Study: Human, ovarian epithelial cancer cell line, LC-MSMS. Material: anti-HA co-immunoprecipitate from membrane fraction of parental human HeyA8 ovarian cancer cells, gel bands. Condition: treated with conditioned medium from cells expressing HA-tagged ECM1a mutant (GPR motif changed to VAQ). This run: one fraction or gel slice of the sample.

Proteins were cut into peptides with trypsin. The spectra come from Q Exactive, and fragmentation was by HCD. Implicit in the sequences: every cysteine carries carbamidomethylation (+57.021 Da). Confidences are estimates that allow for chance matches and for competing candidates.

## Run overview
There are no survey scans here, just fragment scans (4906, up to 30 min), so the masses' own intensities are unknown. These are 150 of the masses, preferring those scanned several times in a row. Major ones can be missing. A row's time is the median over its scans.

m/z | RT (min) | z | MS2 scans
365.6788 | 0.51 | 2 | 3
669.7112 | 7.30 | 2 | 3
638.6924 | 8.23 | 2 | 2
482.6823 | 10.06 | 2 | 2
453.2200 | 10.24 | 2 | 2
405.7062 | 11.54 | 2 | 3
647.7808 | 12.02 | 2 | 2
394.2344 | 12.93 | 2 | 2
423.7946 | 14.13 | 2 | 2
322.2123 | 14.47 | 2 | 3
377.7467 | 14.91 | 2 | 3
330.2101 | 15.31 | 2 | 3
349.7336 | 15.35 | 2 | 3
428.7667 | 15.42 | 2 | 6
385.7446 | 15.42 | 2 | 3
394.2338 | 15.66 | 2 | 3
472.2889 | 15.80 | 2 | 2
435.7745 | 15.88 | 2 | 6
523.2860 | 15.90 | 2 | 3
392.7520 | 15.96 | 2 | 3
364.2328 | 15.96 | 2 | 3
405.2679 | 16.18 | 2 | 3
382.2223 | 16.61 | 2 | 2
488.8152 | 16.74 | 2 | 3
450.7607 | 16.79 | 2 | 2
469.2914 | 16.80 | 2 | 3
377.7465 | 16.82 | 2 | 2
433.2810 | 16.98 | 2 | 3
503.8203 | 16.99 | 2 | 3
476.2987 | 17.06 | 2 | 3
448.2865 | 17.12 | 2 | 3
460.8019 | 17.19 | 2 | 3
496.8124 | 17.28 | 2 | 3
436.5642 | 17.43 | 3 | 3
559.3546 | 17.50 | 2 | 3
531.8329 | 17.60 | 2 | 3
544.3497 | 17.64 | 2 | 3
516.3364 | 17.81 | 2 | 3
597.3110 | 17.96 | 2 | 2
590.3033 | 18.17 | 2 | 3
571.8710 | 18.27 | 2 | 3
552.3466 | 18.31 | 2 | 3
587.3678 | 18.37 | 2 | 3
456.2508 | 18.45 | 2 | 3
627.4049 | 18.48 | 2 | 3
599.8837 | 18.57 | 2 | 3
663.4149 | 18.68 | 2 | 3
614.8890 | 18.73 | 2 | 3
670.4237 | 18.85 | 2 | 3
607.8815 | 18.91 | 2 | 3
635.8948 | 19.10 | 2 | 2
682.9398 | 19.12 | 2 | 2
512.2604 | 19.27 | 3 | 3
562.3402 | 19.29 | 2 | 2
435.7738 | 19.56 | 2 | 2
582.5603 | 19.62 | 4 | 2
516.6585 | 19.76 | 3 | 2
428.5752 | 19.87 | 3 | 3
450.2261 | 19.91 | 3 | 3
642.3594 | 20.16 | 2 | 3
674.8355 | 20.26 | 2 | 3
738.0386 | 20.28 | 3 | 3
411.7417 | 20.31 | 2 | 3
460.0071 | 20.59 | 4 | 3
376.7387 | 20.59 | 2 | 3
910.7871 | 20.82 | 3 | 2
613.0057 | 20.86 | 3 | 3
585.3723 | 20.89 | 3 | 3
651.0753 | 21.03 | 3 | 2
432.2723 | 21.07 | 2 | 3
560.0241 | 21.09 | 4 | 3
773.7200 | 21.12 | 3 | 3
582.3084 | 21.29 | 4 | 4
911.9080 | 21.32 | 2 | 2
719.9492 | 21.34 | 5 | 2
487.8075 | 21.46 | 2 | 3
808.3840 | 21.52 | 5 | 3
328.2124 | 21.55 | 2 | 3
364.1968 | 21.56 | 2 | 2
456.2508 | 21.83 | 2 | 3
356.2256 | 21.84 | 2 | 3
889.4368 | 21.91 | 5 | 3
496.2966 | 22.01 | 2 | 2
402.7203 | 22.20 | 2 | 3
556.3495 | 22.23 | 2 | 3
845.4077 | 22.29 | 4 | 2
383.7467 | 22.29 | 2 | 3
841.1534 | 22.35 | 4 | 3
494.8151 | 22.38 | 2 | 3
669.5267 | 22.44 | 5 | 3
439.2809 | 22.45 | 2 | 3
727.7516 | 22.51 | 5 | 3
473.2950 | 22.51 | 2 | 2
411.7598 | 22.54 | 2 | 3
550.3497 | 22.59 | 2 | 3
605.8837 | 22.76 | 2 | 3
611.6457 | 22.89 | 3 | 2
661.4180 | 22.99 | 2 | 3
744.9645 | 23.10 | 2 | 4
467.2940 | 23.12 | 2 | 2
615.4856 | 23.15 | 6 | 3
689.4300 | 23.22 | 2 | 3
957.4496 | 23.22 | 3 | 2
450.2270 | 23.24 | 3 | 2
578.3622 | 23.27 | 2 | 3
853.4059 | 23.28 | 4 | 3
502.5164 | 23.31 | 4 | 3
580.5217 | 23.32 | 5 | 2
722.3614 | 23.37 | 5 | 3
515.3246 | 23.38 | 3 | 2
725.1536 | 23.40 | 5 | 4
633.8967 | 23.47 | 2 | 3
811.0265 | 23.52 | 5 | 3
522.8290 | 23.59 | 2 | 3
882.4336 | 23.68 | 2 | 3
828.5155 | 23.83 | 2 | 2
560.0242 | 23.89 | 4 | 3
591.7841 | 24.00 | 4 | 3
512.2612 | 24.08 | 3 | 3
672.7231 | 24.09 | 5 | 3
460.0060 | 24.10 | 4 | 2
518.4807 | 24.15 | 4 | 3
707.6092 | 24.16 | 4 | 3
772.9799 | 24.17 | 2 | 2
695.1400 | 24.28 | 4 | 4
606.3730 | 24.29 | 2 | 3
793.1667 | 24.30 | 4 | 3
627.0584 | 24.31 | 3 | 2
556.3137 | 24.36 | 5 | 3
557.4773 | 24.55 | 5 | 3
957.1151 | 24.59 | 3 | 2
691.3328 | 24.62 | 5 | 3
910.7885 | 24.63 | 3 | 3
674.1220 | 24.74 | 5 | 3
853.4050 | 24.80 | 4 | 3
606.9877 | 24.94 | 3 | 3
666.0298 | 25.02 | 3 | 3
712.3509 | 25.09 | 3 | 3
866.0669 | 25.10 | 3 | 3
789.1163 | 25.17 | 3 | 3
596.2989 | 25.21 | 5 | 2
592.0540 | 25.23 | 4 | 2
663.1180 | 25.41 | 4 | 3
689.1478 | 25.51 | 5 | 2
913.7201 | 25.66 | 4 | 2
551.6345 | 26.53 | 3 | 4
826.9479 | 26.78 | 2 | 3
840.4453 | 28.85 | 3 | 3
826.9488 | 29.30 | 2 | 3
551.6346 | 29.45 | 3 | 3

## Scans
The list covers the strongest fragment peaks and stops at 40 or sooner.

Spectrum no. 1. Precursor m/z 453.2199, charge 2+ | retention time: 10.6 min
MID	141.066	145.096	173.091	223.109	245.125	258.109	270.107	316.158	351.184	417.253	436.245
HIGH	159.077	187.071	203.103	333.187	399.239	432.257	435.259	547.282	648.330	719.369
Peptide call: DAATDVASR
Estimated probability: 99%
From: Protein-glutamine gamma-glutamyltransferase E (TGM3, Q08188)
Fragment annotation: {"159.077": "a2", "187.071": "b2", "648.330": "y6", "432.257": "y4", "719.369": "y7", "547.282": "y5", "333.187": "y3", "351.184": "y7-H2O++", "173.091": "internal AT", "316.158": "y3-NH3", "145.096": "internal AT-CO", "258.109": "b3", "245.125": "y2-NH3"}

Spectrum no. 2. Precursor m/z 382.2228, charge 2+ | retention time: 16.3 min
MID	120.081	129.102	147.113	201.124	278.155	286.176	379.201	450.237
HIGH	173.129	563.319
Peptide call: SLLATMK
Estimated probability: 99%
From: Desmoplakin (DSP, P15924)
Fragment annotation: {"173.129": "a2", "563.319": "y5", "450.237": "y4", "129.102": "y1-H2O", "201.124": "b2", "147.113": "y1", "286.176": "internal LAT", "379.201": "y3", "278.155": "y2"}

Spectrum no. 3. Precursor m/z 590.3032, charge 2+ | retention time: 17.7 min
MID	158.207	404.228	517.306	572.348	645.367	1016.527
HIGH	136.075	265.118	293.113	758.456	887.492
Peptide call: YEELQITAGR
Estimated probability: 99%
From: Keratin, type II cytoskeletal 1 (KRT1, P04264) (or a close relative), a common contaminant
Fragment annotation: {"136.075": "immonium Y", "887.492": "y8", "293.113": "b2", "265.118": "a2", "758.456": "y7", "645.367": "y6", "517.306": "y5", "1016.527": "y9", "404.228": "y4"}

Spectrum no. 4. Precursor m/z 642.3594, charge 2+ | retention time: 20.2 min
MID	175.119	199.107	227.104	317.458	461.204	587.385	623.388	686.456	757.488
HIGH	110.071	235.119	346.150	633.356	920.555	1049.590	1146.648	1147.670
Peptide call: HPEYAVSVLLR
Estimated probability: 99%
From: Albumin (ALB, P02769, Bos taurus), a common contaminant
Fragment annotation: {"633.356": "precursor-H2O++", "110.071": "immonium H", "920.555": "y8", "1146.648": "y10", "235.119": "b2", "346.150": "b3-H2O", "1049.590": "y9", "175.119": "y1", "199.107": "internal PE-CO", "587.385": "y5", "686.456": "y6", "757.488": "y7", "227.104": "internal PE", "461.204": "internal PEYA"}

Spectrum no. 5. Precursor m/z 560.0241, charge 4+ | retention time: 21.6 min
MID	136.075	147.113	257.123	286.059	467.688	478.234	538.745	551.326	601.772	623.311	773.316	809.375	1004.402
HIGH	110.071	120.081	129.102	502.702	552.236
Peptide call: DGHHHYEGAVVILDAGAQYGK
Estimated probability: 90%
From: GMP synthase [glutamine-hydrolyzing] (GMPS, P49915)
Fragment annotation: {"502.702": "b9++", "552.236": "b10++", "110.071": "immonium H", "129.102": "y1-H2O", "1004.402": "b9", "136.075": "immonium Y", "623.311": "y6", "809.375": "y8", "601.772": "b11++", "478.234": "y4-NH3", "147.113": "y1", "257.123": "internal GAQ"}

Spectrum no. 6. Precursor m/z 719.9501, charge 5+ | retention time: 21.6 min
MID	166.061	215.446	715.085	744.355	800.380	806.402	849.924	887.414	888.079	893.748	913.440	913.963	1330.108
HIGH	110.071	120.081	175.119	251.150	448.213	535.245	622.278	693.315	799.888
Peptide call: LHSFESHKDEIFQVQWSPHNETILASSGTDR
Estimated probability: 90%
From: Histone-binding protein RBBP4 (RBBP4, Q09028)
Fragment annotation: {"622.278": "y6", "693.315": "y7", "251.150": "b2", "448.213": "y4", "110.071": "immonium H", "535.245": "y5", "175.119": "y1", "120.081": "immonium F", "799.888": "b13++", "806.402": "y8", "1330.108": "b22-H2O++", "913.440": "b15++"}

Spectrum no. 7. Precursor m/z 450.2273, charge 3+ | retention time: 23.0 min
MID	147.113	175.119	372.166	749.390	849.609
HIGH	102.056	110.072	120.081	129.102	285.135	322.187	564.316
Peptide call: HFSVEGQLEFR
Estimated probability: 99%
From: Heat shock protein HSP 90-beta (HSP90AB1, P08238) (or a close relative)
Fragment annotation: {"110.072": "immonium H", "322.187": "y2", "120.081": "immonium F", "285.135": "b2", "102.056": "immonium E", "564.316": "y4", "175.119": "y1", "749.390": "y6", "372.166": "b3"}

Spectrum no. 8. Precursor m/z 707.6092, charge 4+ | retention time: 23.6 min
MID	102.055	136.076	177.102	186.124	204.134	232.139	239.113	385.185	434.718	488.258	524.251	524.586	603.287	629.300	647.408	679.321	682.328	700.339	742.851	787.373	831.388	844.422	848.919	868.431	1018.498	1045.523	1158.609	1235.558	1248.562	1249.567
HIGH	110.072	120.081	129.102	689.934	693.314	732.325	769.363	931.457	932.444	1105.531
Peptide call: GKPNWEHLNEDLHVLITVEDAQNR
Estimated probability: 90%
From: KH domain-containing RNA-binding protein QKI (QKI, Q96PU8)
Fragment annotation: {"110.072": "immonium H", "932.444": "y8", "732.325": "y6", "186.124": "b2", "102.055": "immonium E", "488.258": "y4", "1158.609": "y10", "1045.523": "y9", "831.388": "y7", "603.287": "y5", "524.251": "b13+++"}

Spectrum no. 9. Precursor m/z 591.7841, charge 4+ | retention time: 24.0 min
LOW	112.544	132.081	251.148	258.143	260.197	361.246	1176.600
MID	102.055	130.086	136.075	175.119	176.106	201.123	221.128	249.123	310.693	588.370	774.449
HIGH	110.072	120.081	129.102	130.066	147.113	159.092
Peptide call: FTDDDKTDHLSWEWNLTIK
Estimated probability: 90%
From: Rho GDP-dissociation inhibitor 1 (ARHGDIA, P52565)
Fragment annotation: {"120.081": "immonium F", "159.092": "immonium W", "129.102": "y1-H2O", "110.072": "immonium H", "147.113": "y1", "221.128": "a2", "249.123": "b2", "588.370": "y5", "774.449": "y6", "102.055": "immonium E", "130.086": "y1-NH3", "201.123": "internal LS", "1176.600": "y9", "260.197": "y2", "361.246": "y3", "251.148": "internal HL"}

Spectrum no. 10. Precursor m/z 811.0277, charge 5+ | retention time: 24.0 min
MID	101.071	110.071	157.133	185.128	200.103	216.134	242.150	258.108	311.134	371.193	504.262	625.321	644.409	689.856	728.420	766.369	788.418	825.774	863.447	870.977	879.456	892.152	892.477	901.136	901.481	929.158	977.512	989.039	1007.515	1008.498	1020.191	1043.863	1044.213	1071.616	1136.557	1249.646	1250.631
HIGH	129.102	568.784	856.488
Peptide call: KLHEEEIQELQAQIQEQHVQIDVDVSKPDLTAALR
Estimated probability: 90%
From: Vimentin (VIM, P08670)
Fragment annotation: {"856.488": "y8", "568.784": "b9++", "1136.557": "b9", "879.456": "b7", "1071.616": "y10", "101.071": "immonium Q", "216.134": "internal SK", "185.128": "internal AL", "766.369": "b6", "157.133": "internal AL-CO", "504.262": "b8++", "892.152": "y24+++", "644.409": "y6", "200.103": "internal QA", "242.150": "internal IQ", "1007.515": "b8", "625.321": "b10++", "1249.646": "b10", "110.071": "immonium H", "989.039": "y18++", "825.774": "y22+++", "870.977": "y16++", "371.193": "internal EIQ", "258.108": "internal QE"}

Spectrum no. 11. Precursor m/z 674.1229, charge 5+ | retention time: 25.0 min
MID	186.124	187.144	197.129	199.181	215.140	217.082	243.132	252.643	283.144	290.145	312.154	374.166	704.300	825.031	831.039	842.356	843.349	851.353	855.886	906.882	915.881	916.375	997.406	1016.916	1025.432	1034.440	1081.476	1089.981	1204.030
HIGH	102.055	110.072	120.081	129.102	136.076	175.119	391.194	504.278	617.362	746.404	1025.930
Peptide call: EDTEEHHLRDYFEEYGKIDTIEIITDR
Estimated probability: 90%
From: Heterogeneous nuclear ribonucleoproteins A2/B1 (HNRNPA2B1, P22626)
Fragment annotation: {"504.278": "y4", "391.194": "y3", "175.119": "y1", "746.404": "y6", "617.362": "y5", "136.076": "immonium Y", "102.055": "a1", "120.081": "immonium F", "110.072": "immonium H", "1025.930": "b16++", "215.140": "internal TI", "906.882": "b14-H2O++", "1016.916": "b16-H2O++", "217.082": "a2", "842.356": "b13-H2O++", "374.166": "y3-NH3", "187.144": "internal TI-CO", "851.353": "b13++", "290.145": "y2", "243.132": "internal IE", "997.406": "b15++", "252.643": "y4++", "197.129": "internal TI-H2O", "915.881": "b14++", "704.300": "b11-H2O++", "1089.981": "b17++", "186.124": "internal GK", "1204.030": "b19++"}

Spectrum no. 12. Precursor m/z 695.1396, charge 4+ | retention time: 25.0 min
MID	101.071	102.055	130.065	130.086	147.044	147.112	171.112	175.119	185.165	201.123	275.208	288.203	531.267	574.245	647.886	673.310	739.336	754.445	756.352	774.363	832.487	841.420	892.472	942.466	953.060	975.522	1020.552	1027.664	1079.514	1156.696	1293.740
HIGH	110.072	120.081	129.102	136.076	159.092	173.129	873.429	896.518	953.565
Peptide call: SKDDQVTVIGAGVTLHEALAAAELLKK
Estimated probability: 90%
From: Transketolase (TKT, P29401)
Fragment annotation: {"129.102": "y1-H2O", "110.072": "immonium H", "896.518": "y18++", "873.429": "b8", "953.565": "y19++ M+1", "173.129": "internal VT-CO", "774.363": "b7", "673.310": "b6", "953.060": "y19++", "756.352": "b7-H2O", "832.487": "y16++", "201.123": "internal VT", "147.112": "y1", "171.112": "internal IG", "275.208": "y2", "1293.740": "y12", "101.071": "immonium Q", "1156.696": "y11", "102.055": "immonium E", "574.245": "b5", "130.086": "y1-NH3", "754.445": "y14++"}

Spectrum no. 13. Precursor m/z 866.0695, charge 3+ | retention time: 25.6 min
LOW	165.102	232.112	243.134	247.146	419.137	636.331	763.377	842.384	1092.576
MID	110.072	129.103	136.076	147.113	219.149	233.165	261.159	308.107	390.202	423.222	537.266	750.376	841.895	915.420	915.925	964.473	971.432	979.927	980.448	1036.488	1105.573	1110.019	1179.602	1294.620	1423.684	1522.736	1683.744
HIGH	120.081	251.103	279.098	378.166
Peptide call: DYVFIEFCVEDSKDVNVNFEK
Estimated probability: 99%
From: Prostaglandin E synthase 3 (PTGES3, Q15185)
Fragment annotation: {"251.103": "a2", "279.098": "b2", "120.081": "immonium F", "378.166": "b3", "129.103": "y1-H2O", "136.076": "immonium Y", "233.165": "internal FI-CO", "1110.019": "y18++", "964.473": "y8", "1423.684": "y12", "915.925": "y15++ M+1", "147.113": "y1", "1036.488": "y17++", "537.266": "y4", "261.159": "internal FI", "750.376": "y6", "423.222": "y3", "915.420": "y15++", "1294.620": "y11", "390.202": "internal FIE", "1179.602": "y10", "219.149": "internal VF-CO", "1522.736": "y13", "308.107": "internal FC", "971.432": "y16-NH3++", "841.895": "y14++", "636.331": "y5", "1092.576": "y9", "243.134": "internal IE", "247.146": "internal VF"}

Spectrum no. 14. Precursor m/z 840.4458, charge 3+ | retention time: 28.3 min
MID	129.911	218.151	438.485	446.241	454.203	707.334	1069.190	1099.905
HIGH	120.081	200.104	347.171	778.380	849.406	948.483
Peptide call: AQFVPLPVSVSVEFAVAATDCIAK
Estimated probability: 90%
From: Alpha-2-HS-glycoprotein (AHSG, P12763, Bos taurus), a common contaminant
Fragment annotation: {"200.104": "b2", "347.171": "b3", "849.406": "y8", "120.081": "immonium F", "778.380": "y7", "948.483": "y9", "446.241": "b4", "707.334": "y6", "218.151": "y2"}

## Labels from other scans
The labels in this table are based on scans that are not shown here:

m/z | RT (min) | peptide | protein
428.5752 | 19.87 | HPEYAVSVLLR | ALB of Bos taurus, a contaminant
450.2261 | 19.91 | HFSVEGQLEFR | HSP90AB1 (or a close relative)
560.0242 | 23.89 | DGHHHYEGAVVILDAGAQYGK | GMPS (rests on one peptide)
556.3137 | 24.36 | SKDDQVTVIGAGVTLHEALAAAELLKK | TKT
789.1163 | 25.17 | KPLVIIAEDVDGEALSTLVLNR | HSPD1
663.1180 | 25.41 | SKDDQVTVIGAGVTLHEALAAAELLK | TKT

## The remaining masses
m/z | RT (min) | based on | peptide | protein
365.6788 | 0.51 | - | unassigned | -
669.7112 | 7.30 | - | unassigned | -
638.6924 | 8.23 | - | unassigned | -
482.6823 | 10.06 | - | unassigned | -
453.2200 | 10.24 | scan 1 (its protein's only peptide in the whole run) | DAATDVASR | TGM3 (rests on one peptide)
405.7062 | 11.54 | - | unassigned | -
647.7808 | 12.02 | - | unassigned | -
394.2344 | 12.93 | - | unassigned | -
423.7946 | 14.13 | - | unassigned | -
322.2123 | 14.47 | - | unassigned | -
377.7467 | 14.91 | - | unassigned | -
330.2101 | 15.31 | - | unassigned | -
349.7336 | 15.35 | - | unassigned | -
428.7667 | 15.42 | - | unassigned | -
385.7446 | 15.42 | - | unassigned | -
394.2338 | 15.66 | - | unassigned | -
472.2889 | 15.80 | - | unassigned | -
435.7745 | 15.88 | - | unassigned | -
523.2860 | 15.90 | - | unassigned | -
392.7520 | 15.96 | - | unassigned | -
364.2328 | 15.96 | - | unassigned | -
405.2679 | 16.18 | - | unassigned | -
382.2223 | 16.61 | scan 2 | SLLATMK | DSP
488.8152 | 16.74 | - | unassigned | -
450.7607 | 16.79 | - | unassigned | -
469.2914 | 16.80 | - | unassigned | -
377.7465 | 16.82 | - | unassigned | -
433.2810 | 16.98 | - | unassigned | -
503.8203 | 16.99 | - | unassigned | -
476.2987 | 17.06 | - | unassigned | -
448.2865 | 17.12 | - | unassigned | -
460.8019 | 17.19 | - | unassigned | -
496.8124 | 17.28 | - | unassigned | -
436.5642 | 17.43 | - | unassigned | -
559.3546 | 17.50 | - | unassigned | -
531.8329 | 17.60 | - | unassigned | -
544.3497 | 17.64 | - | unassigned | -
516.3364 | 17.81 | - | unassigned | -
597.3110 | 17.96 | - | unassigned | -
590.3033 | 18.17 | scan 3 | YEELQITAGR | KRT1 (or a close relative), a contaminant
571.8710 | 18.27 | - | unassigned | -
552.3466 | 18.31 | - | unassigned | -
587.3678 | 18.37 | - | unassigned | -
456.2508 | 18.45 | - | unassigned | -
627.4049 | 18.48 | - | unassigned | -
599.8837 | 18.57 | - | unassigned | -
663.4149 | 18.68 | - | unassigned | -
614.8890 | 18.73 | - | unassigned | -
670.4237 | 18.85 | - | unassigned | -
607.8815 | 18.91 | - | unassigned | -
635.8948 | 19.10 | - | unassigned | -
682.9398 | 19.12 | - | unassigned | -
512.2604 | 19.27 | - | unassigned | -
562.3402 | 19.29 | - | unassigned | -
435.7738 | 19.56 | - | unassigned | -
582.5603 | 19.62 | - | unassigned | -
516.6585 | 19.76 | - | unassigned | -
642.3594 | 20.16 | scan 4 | HPEYAVSVLLR | ALB of Bos taurus, a contaminant
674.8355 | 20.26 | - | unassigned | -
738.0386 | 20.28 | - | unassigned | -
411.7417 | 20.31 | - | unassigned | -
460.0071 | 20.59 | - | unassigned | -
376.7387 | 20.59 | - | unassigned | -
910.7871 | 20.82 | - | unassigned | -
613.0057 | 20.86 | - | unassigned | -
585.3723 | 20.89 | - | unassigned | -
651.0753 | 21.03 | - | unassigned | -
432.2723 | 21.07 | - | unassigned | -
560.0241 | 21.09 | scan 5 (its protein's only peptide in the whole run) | DGHHHYEGAVVILDAGAQYGK | GMPS (rests on one peptide)
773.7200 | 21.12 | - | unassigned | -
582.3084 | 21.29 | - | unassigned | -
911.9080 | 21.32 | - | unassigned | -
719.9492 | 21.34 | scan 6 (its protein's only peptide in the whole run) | LHSFESHKDEIFQVQWSPHNETILASSGTDR | RBBP4 (rests on one peptide)
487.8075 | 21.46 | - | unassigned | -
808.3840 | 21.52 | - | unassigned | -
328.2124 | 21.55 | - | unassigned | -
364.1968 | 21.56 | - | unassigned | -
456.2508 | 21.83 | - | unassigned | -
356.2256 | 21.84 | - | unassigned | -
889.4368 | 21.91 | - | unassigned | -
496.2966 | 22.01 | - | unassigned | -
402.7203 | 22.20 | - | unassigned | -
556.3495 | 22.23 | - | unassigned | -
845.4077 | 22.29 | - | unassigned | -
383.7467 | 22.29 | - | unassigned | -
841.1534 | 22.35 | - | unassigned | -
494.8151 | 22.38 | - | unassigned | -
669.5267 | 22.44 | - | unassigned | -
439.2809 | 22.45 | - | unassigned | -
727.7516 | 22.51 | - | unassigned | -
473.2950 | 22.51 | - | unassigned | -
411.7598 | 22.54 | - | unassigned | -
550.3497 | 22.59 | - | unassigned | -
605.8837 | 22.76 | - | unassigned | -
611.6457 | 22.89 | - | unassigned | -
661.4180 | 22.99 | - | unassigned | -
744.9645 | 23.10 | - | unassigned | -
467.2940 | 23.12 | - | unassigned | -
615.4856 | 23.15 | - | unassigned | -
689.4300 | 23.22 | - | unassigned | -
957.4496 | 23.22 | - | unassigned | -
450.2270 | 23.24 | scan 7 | HFSVEGQLEFR | HSP90AB1 (or a close relative)
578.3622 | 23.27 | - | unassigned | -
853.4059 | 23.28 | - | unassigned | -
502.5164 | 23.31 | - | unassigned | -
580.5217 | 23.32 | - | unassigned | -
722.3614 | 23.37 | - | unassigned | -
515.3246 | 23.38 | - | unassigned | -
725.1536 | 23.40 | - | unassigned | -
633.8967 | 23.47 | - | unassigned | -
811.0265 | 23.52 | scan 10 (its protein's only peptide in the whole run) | KLHEEEIQELQAQIQEQHVQIDVDVSKPDLTAALR | VIM (rests on one peptide)
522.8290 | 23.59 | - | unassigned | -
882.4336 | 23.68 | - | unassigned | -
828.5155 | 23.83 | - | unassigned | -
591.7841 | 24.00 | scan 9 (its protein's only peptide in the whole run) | FTDDDKTDHLSWEWNLTIK | ARHGDIA (rests on one peptide)
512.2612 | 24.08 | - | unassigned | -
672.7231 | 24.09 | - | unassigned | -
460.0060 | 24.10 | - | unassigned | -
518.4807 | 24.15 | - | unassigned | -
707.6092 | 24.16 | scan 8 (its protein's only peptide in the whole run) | GKPNWEHLNEDLHVLITVEDAQNR | QKI (rests on one peptide)
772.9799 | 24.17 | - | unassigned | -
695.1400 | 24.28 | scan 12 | SKDDQVTVIGAGVTLHEALAAAELLKK | TKT
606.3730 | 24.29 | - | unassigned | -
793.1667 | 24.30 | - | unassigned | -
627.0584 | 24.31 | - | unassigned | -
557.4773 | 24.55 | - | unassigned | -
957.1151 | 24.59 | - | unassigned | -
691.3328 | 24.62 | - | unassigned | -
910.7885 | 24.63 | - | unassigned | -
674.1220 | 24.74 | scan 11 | EDTEEHHLRDYFEEYGKIDTIEIITDR | HNRNPA2B1
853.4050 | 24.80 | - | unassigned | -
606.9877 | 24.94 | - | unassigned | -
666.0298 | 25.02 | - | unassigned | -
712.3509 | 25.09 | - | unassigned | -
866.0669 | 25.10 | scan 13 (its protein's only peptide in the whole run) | DYVFIEFCVEDSKDVNVNFEK | PTGES3 (rests on one peptide)
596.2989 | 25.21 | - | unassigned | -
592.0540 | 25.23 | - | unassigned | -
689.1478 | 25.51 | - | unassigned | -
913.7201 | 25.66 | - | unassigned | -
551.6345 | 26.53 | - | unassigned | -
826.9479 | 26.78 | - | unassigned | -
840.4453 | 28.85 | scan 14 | AQFVPLPVSVSVEFAVAATDCIAK | AHSG of Bos taurus, a contaminant
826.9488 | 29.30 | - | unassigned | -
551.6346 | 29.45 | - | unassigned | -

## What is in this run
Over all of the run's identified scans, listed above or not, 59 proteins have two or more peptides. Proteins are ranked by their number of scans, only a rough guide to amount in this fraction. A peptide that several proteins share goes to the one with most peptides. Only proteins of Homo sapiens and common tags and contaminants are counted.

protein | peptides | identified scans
Albumin (ALB, P02769, Bos taurus), a common contaminant | 34 | 57
Keratin, type II cytoskeletal 1 (KRT1, P04264), a common contaminant | 37 | 56
Keratin, type I cytoskeletal 10 (KRT10, P13645), a common contaminant | 32 | 40
Keratin, type II cytoskeletal 2 epidermal (KRT2, P35908), a common contaminant | 29 | 33
Elongation factor 1-alpha 1 (EEF1A1, P68104) (or a close relative) | 2 | 33
Trypsin (P00761, Sus scrofa), a common contaminant | 13 | 30
Alpha-2-HS-glycoprotein (AHSG, P12763, Bos taurus), a common contaminant | 3 | 29
Keratin, type I cytoskeletal 9 (KRT9, P35527), a common contaminant | 21 | 27
Endoplasmic reticulum chaperone BiP (HSPA5, P11021) | 17 | 18
Glyceraldehyde-3-phosphate dehydrogenase (GAPDH, P04406) | 6 | 18
Heat shock protein HSP 90-beta (HSP90AB1, P08238) | 3 | 18
Hornerin (HRNR, Q86YZ3), a common contaminant | 11 | 13
Keratin, type II cytoskeletal 5 (KRT5, P13647), a common contaminant | 12 | 12
Desmoplakin (DSP, P15924) | 10 | 10
Elongation factor 2 (EEF2, P13639) | 4 | 10
Keratin, type II cytoskeletal 6C (KRT6C, P48668) (or a close relative), a common contaminant | 9 | 9
Keratin, type I cytoskeletal 14 (KRT14, P02533), a common contaminant | 8 | 9
Transketolase (TKT, P29401) | 2 | 9
Moesin (MSN, P26038) | 8 | 8
Protein S100-A9 (S100A9, P06702) | 5 | 8
60 kDa heat shock protein, mitochondrial (HSPD1, P10809) | 4 | 8
Tubulin alpha-1A chain (TUBA1A, Q71U36) (or a close relative) | 4 | 7
Desmoglein-1 (DSG1, Q02413), a common contaminant | 6 | 6
Protein S100-A7 (S100A7, P31151) | 5 | 6
Alpha-enolase (ENO1, P06733) | 3 | 6
Actin, cytoplasmic 2 (ACTG1, P63261) (or a close relative) | 5 | 5
Keratin, type I cytoskeletal 13 (KRT13, P13646), a common contaminant | 5 | 5
Suprabasin (SBSN, Q6UWP8) | 3 | 5
Serpin B3 (SERPINB3, P29508) (or a close relative) | 4 | 4
Heat shock cognate 71 kDa protein (HSPA8, P11142) | 4 | 4
Dermcidin (DCD, P81605), a common contaminant | 4 | 4
Protein S100-A8 (S100A8, P05109) | 3 | 4
Endoplasmin (HSP90B1, P14625) | 2 | 4
Heterogeneous nuclear ribonucleoproteins A2/B1 (HNRNPA2B1, P22626) | 2 | 4
ATP synthase F(1) complex subunit beta, mitochondrial (ATP5F1B, P06576) | 3 | 3
Junction plakoglobin (JUP, P14923) | 3 | 3
Prelamin-A/C (LMNA, P02545) | 3 | 3
Annexin A1 (ANXA1, P04083) | 3 | 3
Caspase-14 (CASP14, P31944), a common contaminant | 3 | 3
Keratin, type II cytoskeletal 4 (KRT4, P19013), a common contaminant | 3 | 3
Histone H2A type 1-A (H2AC1, Q96QV6) (or a close relative) | 2 | 3
Staphylococcal nuclease domain-containing protein 1 (SND1, Q7KZF4) | 2 | 3
Pyruvate kinase PKM (PKM, P14618) | 2 | 3
Spliceosome RNA helicase DDX39B (DDX39B, Q13838) | 2 | 2
ADP/ATP translocase 2 (SLC25A5, P05141) | 2 | 2
Calmodulin-like protein 5 (CALML5, Q9NZT1), a common contaminant | 2 | 2
Desmocollin-1 (DSC1, Q08554), a common contaminant | 2 | 2
ATP-dependent RNA helicase A (DHX9, Q08211) | 2 | 2
Alanine--tRNA ligase, cytoplasmic (AARS1, P49588) | 2 | 2
Albumin (ALB, P02768) | 2 | 2
Cathepsin D (CTSD, P07339) | 2 | 2
RNA-binding protein 8A (RBM8A, Q9Y5S9) | 2 | 2
Heat shock 70 kDa protein 1A (HSPA1A, P0DMV8) | 2 | 2
Prohibitin 1 (PHB1, P35232) | 2 | 2
Heterogeneous nuclear ribonucleoprotein A1 (HNRNPA1, P09651) (or a close relative) | 2 | 2
Thioredoxin (TXN, P10599) | 2 | 2
Arginase-1 (ARG1, P05089) | 2 | 2
Filaggrin (FLG, P20930), a common contaminant | 2 | 2
Alpha-2-macroglobulin (A2M, Q7SIH1, Bos taurus), a common contaminant | 2 | 2